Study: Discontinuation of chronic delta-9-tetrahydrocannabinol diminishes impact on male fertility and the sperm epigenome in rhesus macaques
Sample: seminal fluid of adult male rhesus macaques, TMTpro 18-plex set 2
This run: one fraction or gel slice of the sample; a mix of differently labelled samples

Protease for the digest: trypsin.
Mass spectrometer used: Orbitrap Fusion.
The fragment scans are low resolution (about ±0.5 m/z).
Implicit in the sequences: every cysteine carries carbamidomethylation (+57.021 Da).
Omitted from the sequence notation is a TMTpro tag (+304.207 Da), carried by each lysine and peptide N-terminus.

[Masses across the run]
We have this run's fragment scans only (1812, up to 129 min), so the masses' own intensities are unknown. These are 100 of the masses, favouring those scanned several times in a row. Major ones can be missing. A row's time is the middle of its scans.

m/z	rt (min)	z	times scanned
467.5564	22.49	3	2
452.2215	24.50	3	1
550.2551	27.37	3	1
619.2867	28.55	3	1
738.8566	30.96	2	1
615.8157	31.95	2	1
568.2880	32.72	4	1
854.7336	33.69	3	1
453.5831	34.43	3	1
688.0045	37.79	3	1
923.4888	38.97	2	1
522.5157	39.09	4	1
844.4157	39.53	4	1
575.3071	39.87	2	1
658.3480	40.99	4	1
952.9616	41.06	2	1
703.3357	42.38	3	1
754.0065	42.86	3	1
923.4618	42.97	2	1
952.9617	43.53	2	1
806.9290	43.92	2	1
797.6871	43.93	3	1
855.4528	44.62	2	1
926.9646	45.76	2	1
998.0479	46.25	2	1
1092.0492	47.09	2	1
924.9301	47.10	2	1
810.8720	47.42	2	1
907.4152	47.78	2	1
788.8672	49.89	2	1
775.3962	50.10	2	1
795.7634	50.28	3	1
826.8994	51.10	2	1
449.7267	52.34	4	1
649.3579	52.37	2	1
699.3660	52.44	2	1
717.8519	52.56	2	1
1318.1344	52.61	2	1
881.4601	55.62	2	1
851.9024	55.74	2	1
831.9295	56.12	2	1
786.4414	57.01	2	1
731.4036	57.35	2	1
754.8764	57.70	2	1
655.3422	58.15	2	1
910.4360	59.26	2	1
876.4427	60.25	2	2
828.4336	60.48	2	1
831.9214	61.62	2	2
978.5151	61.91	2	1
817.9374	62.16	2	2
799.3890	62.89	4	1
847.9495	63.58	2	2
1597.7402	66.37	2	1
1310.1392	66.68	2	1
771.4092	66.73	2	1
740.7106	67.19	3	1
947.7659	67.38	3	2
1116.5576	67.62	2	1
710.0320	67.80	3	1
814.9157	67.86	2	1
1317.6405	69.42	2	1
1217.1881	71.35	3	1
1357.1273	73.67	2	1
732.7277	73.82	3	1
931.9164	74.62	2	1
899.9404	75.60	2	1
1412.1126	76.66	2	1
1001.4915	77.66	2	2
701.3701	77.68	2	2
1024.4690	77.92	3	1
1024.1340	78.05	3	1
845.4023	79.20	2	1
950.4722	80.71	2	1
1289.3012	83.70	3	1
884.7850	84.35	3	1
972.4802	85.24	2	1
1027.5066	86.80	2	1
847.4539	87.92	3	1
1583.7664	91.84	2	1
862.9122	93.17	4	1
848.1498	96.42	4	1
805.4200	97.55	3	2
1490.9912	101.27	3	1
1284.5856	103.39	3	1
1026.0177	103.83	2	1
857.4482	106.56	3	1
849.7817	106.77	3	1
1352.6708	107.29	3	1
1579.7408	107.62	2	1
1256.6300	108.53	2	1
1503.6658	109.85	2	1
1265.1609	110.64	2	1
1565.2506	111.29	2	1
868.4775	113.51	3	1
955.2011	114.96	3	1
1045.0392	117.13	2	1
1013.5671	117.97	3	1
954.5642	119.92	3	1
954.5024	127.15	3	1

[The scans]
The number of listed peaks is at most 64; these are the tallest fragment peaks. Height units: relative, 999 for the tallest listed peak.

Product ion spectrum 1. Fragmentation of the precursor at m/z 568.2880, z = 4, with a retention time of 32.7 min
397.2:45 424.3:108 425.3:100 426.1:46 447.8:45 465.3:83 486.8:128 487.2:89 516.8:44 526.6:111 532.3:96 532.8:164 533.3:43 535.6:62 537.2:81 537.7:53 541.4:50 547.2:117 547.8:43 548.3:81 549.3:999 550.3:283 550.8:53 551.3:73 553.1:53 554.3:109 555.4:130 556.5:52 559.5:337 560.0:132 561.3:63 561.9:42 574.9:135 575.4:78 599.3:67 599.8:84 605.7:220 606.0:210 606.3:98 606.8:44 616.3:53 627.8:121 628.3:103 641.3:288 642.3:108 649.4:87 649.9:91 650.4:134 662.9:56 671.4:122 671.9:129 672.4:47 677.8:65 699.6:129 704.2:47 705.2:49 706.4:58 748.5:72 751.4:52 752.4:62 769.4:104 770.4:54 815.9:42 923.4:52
Leading candidate: EDARPVPQGSCQSELHR (near certain, 99%)
Peaks accounted for:
ion	m/z
y3	425.3
y4	554.3
y5	641.3
y6	769.4
y7^2	465.3
y11^2	649.9
b2	549.3
b6^2	486.8
b8^2	599.8
b9^2	627.8
b10^2	671.4
b14^2	923.4
y6-17	752.4
y9^2 or y4-17	537.2
y12^2 or b16^3	699.6
b2 M+1	550.3
y5 M+1	642.3
y6 M+1	770.4

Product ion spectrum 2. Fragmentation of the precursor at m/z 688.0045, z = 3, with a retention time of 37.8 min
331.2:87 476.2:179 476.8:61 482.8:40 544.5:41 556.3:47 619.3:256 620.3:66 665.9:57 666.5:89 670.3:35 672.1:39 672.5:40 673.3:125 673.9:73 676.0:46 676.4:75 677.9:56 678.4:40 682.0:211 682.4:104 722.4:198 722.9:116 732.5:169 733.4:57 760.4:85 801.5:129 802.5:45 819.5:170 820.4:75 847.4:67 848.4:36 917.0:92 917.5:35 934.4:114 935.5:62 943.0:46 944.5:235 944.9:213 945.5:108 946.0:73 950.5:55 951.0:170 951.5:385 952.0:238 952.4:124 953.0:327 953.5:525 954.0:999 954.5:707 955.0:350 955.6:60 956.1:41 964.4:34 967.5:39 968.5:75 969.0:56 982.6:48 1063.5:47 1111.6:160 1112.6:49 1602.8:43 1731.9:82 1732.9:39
Leading candidate: ANEISYQ(+0.98)SSSTEERR (near certain, 98%)
Peaks accounted for:
ion	m/z
y2	331.2
y8	951.5
y8^2	476.2
y11^2	665.9
y12^2	722.4
b3	619.3
b4	732.5
b5	819.5
b6	982.6
b7	1111.6
b7^2	556.3
b12	1602.8
b13	1731.9
b14^2	944.5
y5-17	673.3
y6-17	760.4
y7-17	847.4
y8-17	934.4
y9-17	1063.5
b5-18	801.5
b6-18	964.4
b10-18^2	677.9
a6	954.5
precursor-18^3	682.0
b3 M+1	620.3
b4 M+1	733.4
b5 M+1	820.4
y7-17 M+1	848.4
b7 M+1	1112.6
b13 M+1	1732.9

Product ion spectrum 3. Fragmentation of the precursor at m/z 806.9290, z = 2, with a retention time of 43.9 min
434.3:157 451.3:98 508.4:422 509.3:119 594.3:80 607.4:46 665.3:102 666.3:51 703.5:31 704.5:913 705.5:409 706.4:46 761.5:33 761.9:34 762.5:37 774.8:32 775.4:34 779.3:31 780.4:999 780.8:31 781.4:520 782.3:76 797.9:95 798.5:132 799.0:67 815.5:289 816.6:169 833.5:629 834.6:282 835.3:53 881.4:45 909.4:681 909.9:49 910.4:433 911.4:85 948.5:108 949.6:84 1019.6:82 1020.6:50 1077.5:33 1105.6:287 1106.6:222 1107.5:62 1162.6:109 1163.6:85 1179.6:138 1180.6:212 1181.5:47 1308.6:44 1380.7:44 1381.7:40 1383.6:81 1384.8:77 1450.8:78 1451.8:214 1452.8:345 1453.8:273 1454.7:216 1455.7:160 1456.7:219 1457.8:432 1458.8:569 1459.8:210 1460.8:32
Leading candidate: ECADEPVGK (near certain, 99%)
Peaks accounted for:
ion	m/z
y1	451.3
y2	508.4
y3	607.4
y4	704.5
y5	833.5
y6	948.5
y7	1019.6
y8	1179.6
b1	434.3
b2	594.3
b3	665.3
b4	780.4
b5	909.4
b7	1105.6
b8	1162.6
y5-18	815.5
b4-18	762.5
a5	881.4
a7	1077.5
precursor-18^2	797.9
y2 M+1	509.3
b3 M+1	666.3
y4 M+1	705.5
y5-18 M+1	816.6
y5 M+1	834.6
y6 M+1	949.6
y7 M+1	1020.6
b7 M+1	1106.6
b8 M+1	1163.6

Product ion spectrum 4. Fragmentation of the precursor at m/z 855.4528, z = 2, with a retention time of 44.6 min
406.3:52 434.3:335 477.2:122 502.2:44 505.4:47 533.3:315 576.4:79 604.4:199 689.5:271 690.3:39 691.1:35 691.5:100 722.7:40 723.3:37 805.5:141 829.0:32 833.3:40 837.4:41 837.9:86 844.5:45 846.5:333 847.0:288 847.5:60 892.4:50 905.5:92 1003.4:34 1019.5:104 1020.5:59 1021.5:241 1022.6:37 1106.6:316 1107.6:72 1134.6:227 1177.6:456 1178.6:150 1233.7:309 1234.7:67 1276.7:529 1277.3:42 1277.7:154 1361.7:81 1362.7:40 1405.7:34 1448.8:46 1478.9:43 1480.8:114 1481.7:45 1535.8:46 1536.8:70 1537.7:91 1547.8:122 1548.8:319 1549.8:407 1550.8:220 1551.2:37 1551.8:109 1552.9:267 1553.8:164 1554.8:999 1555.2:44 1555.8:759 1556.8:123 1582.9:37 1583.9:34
Leading candidate: EVASNSELVQSSR (near certain, 99%)
Peaks accounted for:
ion	m/z
y4	477.2
y6	689.5
y8	905.5
y9	1019.5
y10	1106.6
y11	1177.6
y12	1276.7
b1	434.3
b2	533.3
b3	604.4
b4	691.5
b5	805.5
b6	892.4
b7	1021.5
b8	1134.6
b9	1233.7
b10	1361.7
b11	1448.8
b12	1535.8
b7-18	1003.4
a1	406.3
a2	505.4
precursor-18^2	846.5
y6 M+1	690.3
y9 M+1	1020.5
b7 M+1	1022.6
y10 M+1	1107.6
y11 M+1	1178.6
b9 M+1	1234.7
b10 M+1	1362.7

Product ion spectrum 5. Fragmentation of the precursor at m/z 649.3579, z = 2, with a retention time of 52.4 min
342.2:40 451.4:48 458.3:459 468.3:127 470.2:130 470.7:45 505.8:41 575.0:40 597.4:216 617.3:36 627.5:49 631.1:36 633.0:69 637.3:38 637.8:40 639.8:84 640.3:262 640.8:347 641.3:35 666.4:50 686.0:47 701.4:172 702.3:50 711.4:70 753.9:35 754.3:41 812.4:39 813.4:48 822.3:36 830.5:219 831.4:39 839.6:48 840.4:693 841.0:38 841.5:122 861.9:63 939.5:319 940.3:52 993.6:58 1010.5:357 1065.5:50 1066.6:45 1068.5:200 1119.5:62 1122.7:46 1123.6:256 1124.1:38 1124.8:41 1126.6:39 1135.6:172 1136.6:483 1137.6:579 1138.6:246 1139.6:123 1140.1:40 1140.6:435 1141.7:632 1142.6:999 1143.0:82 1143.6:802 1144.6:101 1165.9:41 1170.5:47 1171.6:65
Leading candidate: YENEVALR (near certain, 99%)
Peaks accounted for:
ion	m/z
y4	458.3
y6	701.4
y7	830.5
b1	468.3
b2	597.4
b3	711.4
b4	840.4
b5	939.5
b6	1010.5
b7	1123.6
y7-17	813.4
b4-18	822.3
b6-17	993.6
precursor-18^2	640.8
y6 M+1	702.3
y7 M+1	831.4

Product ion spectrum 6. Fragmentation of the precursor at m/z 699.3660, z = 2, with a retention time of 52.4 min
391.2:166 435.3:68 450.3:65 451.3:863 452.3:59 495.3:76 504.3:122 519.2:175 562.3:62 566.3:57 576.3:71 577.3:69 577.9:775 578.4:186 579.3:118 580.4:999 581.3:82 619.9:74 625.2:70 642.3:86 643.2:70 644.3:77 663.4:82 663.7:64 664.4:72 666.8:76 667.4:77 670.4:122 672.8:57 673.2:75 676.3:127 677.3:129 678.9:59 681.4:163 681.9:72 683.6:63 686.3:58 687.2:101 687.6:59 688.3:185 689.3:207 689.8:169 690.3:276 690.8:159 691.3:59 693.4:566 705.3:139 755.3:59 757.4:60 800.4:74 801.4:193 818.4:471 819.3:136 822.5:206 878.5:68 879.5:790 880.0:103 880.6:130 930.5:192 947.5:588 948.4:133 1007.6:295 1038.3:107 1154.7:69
Leading candidate: ITGELEEM(+15.99)R (very likely, 95%)
Peaks accounted for:
ion	m/z
y3	451.3
y4	580.4
y5	693.4
y6	822.5
y7	879.5
b2	519.2
b3	576.3
b4	705.3
b5	818.4
b6	947.5
y4-18	562.3
b4-18	687.6
precursor-18^2	690.3
y3 M+1	452.3
y4 M+1	581.3
b5 M+1	819.3
b6 M+1	948.4

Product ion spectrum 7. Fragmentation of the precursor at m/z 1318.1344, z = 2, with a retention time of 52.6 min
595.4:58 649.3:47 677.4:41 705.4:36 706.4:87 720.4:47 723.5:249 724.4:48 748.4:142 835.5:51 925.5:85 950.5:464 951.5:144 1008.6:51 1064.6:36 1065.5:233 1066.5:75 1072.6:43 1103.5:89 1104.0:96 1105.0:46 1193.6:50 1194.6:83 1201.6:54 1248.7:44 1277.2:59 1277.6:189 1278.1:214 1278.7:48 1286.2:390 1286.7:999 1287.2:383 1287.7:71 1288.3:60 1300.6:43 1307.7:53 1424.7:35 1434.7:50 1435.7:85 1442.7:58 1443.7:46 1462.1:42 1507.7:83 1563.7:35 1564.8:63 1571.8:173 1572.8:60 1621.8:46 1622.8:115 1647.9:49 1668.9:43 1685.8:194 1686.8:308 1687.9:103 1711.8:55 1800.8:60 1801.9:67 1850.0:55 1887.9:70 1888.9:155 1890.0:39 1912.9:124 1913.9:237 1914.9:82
Leading candidate: DQTVSDNELQEM(+15.99)SDQGSK (near certain, 99%)
Peaks accounted for:
ion	m/z
y3	595.4
y4	723.5
y6	925.5
y7	1072.6
y8	1201.6
y10	1442.7
y11	1571.8
y12	1685.8
y13	1800.8
y14	1887.9
b3	649.3
b4	748.4
b5	835.5
b6	950.5
b7	1064.6
b8	1193.6
b10	1434.7
b11	1563.7
b14	1912.9
y4-18	705.4
y4-17	706.4
y10-18	1424.7
y12-17	1668.9
a4	720.4
y4 M+1	724.4
b6 M+1	951.5
y10 M+1	1443.7
y11 M+1	1572.8
y13 M+1	1801.9

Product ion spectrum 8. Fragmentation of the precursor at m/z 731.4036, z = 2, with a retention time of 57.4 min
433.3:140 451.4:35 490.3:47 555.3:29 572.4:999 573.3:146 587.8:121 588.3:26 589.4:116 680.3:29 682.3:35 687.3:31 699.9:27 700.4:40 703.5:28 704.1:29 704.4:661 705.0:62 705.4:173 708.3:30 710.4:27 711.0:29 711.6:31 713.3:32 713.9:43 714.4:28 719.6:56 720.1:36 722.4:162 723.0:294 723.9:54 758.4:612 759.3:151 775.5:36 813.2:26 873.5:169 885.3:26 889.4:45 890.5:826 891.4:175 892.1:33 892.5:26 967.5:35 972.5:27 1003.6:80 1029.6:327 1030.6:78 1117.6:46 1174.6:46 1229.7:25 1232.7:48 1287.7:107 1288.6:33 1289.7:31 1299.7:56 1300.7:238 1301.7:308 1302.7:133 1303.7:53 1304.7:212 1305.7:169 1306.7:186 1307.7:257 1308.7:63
Leading candidate: QGVDADINGLR (near certain, 99%)
Peaks accounted for:
ion	m/z
y5	572.4
y7	758.4
y8	873.5
y9	972.5
y10	1029.6
b1	433.3
b2	490.3
b3	589.4
b4	704.4
b5	775.5
b6	890.5
b7	1003.6
b8	1117.6
b9	1174.6
b10	1287.7
y5-17	555.3
precursor-18^2	722.4
y5 M+1	573.3
y7 M+1	759.3
b6 M+1	891.4
y10 M+1	1030.6
b10 M+1	1288.6

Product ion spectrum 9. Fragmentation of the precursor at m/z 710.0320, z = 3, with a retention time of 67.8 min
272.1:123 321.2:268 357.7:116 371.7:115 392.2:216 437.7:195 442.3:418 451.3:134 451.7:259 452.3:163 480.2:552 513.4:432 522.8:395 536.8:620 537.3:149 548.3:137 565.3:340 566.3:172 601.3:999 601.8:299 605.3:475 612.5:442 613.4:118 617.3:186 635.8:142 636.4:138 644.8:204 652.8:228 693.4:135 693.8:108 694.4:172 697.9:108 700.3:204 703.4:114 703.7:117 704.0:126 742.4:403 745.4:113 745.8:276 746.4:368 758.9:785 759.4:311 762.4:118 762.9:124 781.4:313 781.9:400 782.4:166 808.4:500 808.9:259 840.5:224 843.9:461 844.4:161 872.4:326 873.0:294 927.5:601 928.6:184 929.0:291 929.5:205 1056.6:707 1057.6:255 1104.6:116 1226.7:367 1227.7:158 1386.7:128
Leading candidate: GQDHCGIESEVVAGIPR (near certain, 99%)
Peaks accounted for:
ion	m/z
y2	272.1
y4	442.3
y5	513.4
y6	612.5
y8	840.5
y9	927.5
y10	1056.6
y12	1226.7
y13	1386.7
y13^2	693.8
y14^2	762.9
b3	605.3
b4	742.4
b4^2	371.7
b5^2	451.7
b6^2	480.2
b7^2	536.8
b8^2	601.3
b9^2	644.8
b11^2	758.9
b12^2	808.4
b13^2	843.9
b14^2	872.4
b15^2	929.0
y7-18	693.4
b9-18^2	635.8
precursor-18^3	704.0
y6 M+1	613.4
y9 M+1	928.6
y10 M+1	1057.6
y12 M+1	1227.7

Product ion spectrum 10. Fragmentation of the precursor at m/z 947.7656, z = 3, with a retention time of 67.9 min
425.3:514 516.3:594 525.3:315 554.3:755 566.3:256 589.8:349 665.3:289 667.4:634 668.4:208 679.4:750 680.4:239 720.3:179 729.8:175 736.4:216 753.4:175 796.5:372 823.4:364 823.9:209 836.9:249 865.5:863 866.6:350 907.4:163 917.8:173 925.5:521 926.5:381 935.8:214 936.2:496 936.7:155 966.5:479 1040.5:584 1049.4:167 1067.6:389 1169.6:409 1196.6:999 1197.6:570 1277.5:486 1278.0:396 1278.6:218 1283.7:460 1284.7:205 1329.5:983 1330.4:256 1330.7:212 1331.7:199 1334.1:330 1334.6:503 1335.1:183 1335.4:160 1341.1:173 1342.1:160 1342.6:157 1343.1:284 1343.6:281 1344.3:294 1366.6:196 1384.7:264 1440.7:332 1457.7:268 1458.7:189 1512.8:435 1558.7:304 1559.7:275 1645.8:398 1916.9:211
Leading candidate: TCIGETTESTQCEDEELEHLR (near certain, 99%)
Peaks accounted for:
ion	m/z
y3	425.3
y4	554.3
y5	667.4
y6	796.5
y7	925.5
y8	1040.5
y9	1169.6
y10	1329.5
y10^2	665.3
y11	1457.7
y11^2	729.8
y12	1558.7
y13	1645.8
y13^2	823.4
b2	566.3
b3	679.4
b4	736.4
b5	865.5
b6	966.5
b7	1067.6
b8	1196.6
b9	1283.7
b10	1384.7
b11	1512.8
b12^2	836.9
b14	1916.9
b19^2	1277.5
b20^2	1334.1
y7-18	907.4
b10-18	1366.6
y5 M+1	668.4
b3 M+1	680.4
b5 M+1	866.6
y7 M+1	926.5
b8 M+1	1197.6
b9 M+1	1284.7
y10 M+1	1330.4
y11 M+1	1458.7
y12 M+1	1559.7

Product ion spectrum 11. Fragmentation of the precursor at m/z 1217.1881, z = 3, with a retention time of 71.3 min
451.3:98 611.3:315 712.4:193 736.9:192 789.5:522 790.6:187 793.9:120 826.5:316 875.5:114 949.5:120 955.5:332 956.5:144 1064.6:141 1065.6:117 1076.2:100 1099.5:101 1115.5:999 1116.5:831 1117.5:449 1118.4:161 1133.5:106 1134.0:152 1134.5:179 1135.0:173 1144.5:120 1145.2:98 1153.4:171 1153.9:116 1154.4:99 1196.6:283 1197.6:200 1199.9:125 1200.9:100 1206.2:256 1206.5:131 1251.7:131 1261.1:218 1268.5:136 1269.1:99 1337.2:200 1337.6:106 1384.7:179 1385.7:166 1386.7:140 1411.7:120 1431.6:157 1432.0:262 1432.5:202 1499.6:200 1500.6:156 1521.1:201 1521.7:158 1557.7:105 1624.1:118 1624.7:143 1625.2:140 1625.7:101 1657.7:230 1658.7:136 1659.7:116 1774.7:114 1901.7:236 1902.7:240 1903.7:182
Leading candidate: VNDGVCDCCDGTDEYNSGIVCENTCK (near certain, 99%)
Peaks accounted for:
ion	m/z
y1	451.3
y2	611.3
y3	712.4
y4	826.5
y5	955.5
y6	1115.5
y9	1384.7
y16^2	1076.2
y25^2	1624.1
b5	789.5
b6	949.5
b7	1064.6
b10	1499.6
b12	1657.7
b14	1901.7
y24-18^2	1557.7
b8-18	1206.5
y17^2 or b17^2	1133.5
y7-18 or a8	1196.6
b5 M+1	790.6
y5 M+1	956.5
b7 M+1	1065.6
y6 M+1	1116.5
y9 M+1	1385.7
b10 M+1	1500.6
b12 M+1	1658.7
b14 M+1	1902.7

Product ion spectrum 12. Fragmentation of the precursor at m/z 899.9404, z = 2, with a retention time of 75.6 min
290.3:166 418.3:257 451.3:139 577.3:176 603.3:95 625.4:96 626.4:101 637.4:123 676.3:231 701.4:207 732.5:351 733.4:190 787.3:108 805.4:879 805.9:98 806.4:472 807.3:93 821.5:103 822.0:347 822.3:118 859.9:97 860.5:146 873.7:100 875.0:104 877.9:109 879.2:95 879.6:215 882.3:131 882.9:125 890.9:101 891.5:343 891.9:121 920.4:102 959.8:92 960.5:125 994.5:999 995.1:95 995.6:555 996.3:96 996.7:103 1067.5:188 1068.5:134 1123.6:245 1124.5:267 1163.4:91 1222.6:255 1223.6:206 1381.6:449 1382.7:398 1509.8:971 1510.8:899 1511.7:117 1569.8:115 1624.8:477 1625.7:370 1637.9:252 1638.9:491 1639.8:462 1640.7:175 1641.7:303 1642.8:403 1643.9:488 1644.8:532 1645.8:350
Leading candidate: LGQEFDEVTADDR (near certain, 99%)
Peaks accounted for:
ion	m/z
y2	290.3
y5	577.3
y6	676.3
y7	805.4
y8	920.4
y9	1067.5
y12	1381.6
b1	418.3
b3	603.3
b4	732.5
b5	879.6
b6	994.5
b7	1123.6
b8	1222.6
b11	1509.8
b12	1624.8
precursor-18^2	890.9
b4 M+1	733.4
y9 M+1	1068.5
b8 M+1	1223.6
y12 M+1	1382.7
b11 M+1	1510.8
b12 M+1	1625.7

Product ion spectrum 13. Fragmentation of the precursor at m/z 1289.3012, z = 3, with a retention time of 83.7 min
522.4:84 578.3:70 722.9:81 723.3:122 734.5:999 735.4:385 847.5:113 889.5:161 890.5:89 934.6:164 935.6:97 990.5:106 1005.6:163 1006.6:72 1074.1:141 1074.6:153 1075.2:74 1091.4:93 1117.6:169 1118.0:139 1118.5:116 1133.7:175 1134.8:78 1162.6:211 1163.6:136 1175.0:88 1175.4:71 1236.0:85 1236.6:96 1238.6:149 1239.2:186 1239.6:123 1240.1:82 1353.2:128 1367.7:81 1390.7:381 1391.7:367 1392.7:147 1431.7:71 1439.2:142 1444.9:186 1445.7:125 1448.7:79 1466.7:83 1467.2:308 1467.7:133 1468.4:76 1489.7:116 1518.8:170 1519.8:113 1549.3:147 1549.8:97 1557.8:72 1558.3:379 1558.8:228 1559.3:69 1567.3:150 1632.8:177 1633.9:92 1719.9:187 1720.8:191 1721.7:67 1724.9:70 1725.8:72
Leading candidate: DASPDVTTADIGANSPDATTGCPDVQASLPDAK (near certain, 99%)
Peaks accounted for:
ion	m/z
y2	522.4
y4	734.5
y5	847.5
y6	934.6
y7	1005.6
y8	1133.7
y11	1444.9
y11^2	722.9
y18^2	1074.1
y19^2	1117.6
y20^2	1175.0
y22^2	1238.6
y26^2	1439.2
b3	578.3
b6	889.5
b7	990.5
b8	1091.4
b9	1162.6
b11	1390.7
b13	1518.8
b14	1632.8
b15	1719.9
b27^2	1466.7
b29-18^2	1557.8
y4 M+1	735.4
b6 M+1	890.5
y6 M+1	935.6
y7 M+1	1006.6
y8 M+1	1134.8
b9 M+1	1163.6
b11 M+1	1391.7
y11 M+1	1445.7
b13 M+1	1519.8
b14 M+1	1633.9
b15 M+1	1720.8

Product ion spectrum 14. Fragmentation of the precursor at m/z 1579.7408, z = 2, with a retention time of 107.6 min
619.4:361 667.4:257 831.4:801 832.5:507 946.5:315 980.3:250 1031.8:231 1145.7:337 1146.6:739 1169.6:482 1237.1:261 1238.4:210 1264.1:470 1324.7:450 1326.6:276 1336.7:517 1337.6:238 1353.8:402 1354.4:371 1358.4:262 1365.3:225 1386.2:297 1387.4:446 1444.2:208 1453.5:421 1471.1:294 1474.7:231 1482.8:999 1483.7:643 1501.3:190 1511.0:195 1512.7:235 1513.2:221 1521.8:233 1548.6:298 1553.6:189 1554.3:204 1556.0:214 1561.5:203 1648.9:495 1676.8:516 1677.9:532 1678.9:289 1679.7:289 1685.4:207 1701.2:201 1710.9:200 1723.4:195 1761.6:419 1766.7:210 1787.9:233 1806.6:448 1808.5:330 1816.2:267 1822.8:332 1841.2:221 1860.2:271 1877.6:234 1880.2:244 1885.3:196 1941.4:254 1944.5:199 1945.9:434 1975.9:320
Leading candidate: DAAAEYDELAEPQDFQDDPDIIAFR (very likely, 90%)
Peaks accounted for:
ion	m/z
y5	619.4
y7	831.4
y8	946.5
y11	1336.7
y14	1676.8
b8	1169.6
b10	1353.8
b11	1482.8
b14	1822.8
y15-18	1787.9
y7 M+1	832.5
y11 M+1	1337.6
b11 M+1	1483.7
y14 M+1	1677.9

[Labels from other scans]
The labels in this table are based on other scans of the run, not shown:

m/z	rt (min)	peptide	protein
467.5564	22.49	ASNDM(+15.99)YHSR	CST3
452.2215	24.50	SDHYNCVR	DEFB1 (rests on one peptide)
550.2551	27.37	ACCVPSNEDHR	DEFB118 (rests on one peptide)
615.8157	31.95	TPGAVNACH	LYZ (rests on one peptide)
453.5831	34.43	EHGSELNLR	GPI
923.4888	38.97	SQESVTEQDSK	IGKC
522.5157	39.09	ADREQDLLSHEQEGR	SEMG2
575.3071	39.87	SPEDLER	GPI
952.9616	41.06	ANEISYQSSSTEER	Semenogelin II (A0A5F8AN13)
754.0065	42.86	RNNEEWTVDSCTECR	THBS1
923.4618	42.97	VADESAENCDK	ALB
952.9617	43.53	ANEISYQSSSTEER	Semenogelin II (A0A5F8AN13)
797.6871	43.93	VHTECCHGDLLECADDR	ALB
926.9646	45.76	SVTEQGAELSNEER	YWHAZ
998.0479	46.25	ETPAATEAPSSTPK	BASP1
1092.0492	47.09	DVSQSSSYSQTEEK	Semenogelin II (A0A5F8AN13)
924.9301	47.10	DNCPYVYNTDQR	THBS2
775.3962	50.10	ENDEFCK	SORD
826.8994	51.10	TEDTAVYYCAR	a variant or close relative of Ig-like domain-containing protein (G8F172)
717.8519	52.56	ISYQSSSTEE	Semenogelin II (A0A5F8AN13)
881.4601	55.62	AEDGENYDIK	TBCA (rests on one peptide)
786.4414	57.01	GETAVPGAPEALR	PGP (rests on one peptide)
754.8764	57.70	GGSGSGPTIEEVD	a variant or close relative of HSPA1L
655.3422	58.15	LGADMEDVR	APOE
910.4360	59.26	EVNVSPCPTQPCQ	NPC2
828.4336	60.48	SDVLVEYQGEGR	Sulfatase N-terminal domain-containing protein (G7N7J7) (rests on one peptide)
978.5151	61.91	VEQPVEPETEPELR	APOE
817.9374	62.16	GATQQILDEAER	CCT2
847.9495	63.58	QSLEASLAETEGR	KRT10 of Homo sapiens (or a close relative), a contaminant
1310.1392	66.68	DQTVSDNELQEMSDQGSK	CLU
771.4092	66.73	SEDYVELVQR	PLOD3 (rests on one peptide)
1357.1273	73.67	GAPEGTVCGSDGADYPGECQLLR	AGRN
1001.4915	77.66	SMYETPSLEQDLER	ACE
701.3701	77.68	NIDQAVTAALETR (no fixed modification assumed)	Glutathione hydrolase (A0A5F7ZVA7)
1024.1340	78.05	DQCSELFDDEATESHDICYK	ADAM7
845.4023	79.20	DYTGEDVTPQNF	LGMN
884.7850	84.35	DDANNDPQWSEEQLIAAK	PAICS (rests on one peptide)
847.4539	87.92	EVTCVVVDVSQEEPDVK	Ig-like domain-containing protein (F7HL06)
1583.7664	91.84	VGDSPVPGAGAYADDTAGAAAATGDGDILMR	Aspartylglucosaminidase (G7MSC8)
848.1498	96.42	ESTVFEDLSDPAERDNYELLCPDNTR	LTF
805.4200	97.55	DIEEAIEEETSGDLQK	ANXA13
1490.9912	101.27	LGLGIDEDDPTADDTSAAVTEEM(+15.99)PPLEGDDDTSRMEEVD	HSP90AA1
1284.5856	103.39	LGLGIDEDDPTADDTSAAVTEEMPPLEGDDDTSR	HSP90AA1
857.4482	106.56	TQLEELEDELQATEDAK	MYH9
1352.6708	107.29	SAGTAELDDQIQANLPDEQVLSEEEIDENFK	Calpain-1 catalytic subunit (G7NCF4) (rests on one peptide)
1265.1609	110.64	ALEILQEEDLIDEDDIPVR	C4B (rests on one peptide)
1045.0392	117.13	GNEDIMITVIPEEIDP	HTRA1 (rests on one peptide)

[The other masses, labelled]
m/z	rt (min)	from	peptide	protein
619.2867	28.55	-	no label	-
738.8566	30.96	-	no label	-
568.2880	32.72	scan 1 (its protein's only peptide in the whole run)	EDARPVPQGSCQSELHR	IGFBP4 (rests on one peptide)
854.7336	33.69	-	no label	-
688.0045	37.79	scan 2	ANEISYQ(+0.98)SSSTEERR	Semenogelin II (A0A5F8AN13)
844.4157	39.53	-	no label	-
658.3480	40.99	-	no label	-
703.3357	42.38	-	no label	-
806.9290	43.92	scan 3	ECADEPVGK	GLG1
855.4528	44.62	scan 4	EVASNSELVQSSR	a variant or close relative of KRT15
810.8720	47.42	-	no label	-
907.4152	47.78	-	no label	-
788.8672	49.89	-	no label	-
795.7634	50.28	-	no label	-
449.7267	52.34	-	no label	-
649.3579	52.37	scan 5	YENEVALR	KRT10 of Homo sapiens (or a close relative), a contaminant
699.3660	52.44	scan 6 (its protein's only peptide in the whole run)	ITGELEEM(+15.99)R	SYNE3 (rests on one peptide)
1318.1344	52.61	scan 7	DQTVSDNELQEM(+15.99)SDQGSK	CLU
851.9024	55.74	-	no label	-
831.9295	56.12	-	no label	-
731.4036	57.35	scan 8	QGVDADINGLR	KRT9 of Homo sapiens (or a close relative), a contaminant
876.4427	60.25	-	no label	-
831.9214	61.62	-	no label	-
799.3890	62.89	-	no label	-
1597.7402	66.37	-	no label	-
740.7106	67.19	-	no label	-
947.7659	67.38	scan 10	TCIGETTESTQCEDEELEHLR	Complement component C7 (A0A1D5Q0A8)
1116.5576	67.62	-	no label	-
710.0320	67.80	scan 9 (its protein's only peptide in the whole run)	GQDHCGIESEVVAGIPR	CTSB (rests on one peptide)
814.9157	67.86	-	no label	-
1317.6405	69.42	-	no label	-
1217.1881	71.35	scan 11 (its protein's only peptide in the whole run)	VNDGVCDCCDGTDEYNSGIVCENTCK	Glucosidase 2 subunit beta (G7NL79) (rests on one peptide)
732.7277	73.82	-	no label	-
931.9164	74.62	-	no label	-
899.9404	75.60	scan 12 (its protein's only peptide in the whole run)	LGQEFDEVTADDR	FABP4 (rests on one peptide)
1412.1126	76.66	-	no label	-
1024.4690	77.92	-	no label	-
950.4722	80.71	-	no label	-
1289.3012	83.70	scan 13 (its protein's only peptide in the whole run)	DASPDVTTADIGANSPDATTGCPDVQASLPDAK	PGLYRP2 (rests on one peptide)
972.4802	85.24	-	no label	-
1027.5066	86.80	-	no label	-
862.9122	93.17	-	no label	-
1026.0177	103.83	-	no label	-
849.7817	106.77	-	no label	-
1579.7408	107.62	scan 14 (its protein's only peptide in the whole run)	DAAAEYDELAEPQDFQDDPDIIAFR	DCTN4 (rests on one peptide)
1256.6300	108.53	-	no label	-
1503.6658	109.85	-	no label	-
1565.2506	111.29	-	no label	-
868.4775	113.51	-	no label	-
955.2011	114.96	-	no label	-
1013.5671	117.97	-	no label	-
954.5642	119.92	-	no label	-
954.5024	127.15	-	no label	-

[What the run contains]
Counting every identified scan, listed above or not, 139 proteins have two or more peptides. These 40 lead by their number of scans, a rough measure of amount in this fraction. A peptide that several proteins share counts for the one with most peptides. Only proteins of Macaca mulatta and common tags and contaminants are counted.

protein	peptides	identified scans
Albumin (ALB, Q28522)	28	78
Protein-glutamine gamma-glutamyltransferase 4 (TGM4, A0A5F8AHV0)	10	76
Clusterin (CLU, A0A5F7ZJ02)	4	68
Semenogelin II (A0A5F8AN13)	28	50
Cystatin-C (CST3, O19092)	8	33
Lactotransferrin (LTF, F7BYZ5)	6	26
WAP four-disulfide core domain protein 5 (SLPI, A0A5F7ZQ54)	7	23
Serpin family A member 5 (SERPINA5, A0A5F8AF89)	5	23
Semenogelin-2 (SEMG2, Q95196)	12	22
Complement C3 (C3, H9EXI6)	9	22
Polymeric immunoglobulin receptor (PIGR, F6WY82)	7	19
Heat shock protein 90 alpha family class A member 1 (HSP90AA1, A0A5F8ARZ4)	11	17
Lymphocyte cytosolic protein 1 (LCP1, F7HQU5)	4	15
Vitamin D-binding protein (GC, F6WR51)	5	14
Complement component C7 (C7, A0A1D5Q0A8)	6	13
Keratin, type I cytoskeletal 10 (KRT10, P13645, Homo sapiens), a common contaminant	6	11
ADAM metallopeptidase domain 7 (ADAM7, A0A5K1VF20)	4	11
Keratin, type I cytoskeletal 14 (KRT15, F7H312)	3	11
Thrombospondin-1 (THBS1, F6WIY2)	10	10
Glutathione hydrolase (LOC700936, A0A5F7ZVA7)	3	9
Apolipoprotein E (APOE, Q28502)	6	8
Angiotensin-converting enzyme (ACE, A0A1D5R9B8)	3	8
Complement component C9 (C9, F7GRY2)	5	7
Disintegrin and metalloproteinase domain-containing protein 2 (ADAM2, F7HJK0)	4	7
Ezrin (EZR, F6QSQ3)	4	7
Ig-like domain-containing protein (F7HL06)	4	7
Annexin (ANXA2, F7H0C7)	4	7
IGHG1*03 (IGHG1, A0AA48P936)	3	7
Aspartylglucosaminidase (EGK_16258, G7MSC8)	2	7
Cation-independent mannose-6-phosphate receptor (IGF2R, F6RDI1)	5	6
Brain abundant membrane attached signal protein 1 (BASP1, H9ERL9)	5	6
Inactive ribonuclease-like protein 9 (RNASE9, Q7YRH3)	3	6
Keratin, type II cytoskeletal 1 (KRT1, P04264, Homo sapiens), a common contaminant	3	6
Superoxide dismutase [Cu-Zn] (SOD3, F7H9D9)	3	6
Legumain (LGMN, G7MZ11)	5	5
Sperm associated antigen 11B (SPAG11B, A0A5F7ZHF7)	5	5
Plasminogen (PLG, P12545)	4	5
Cysteine-rich secretory protein 1 (CRISP1, Q9XSD3)	4	5
Keratin, type II cytoskeletal 2 epidermal (KRT2, P35908, Homo sapiens), a common contaminant	4	5
Complement factor H (CFH, H9H3P6)	4	5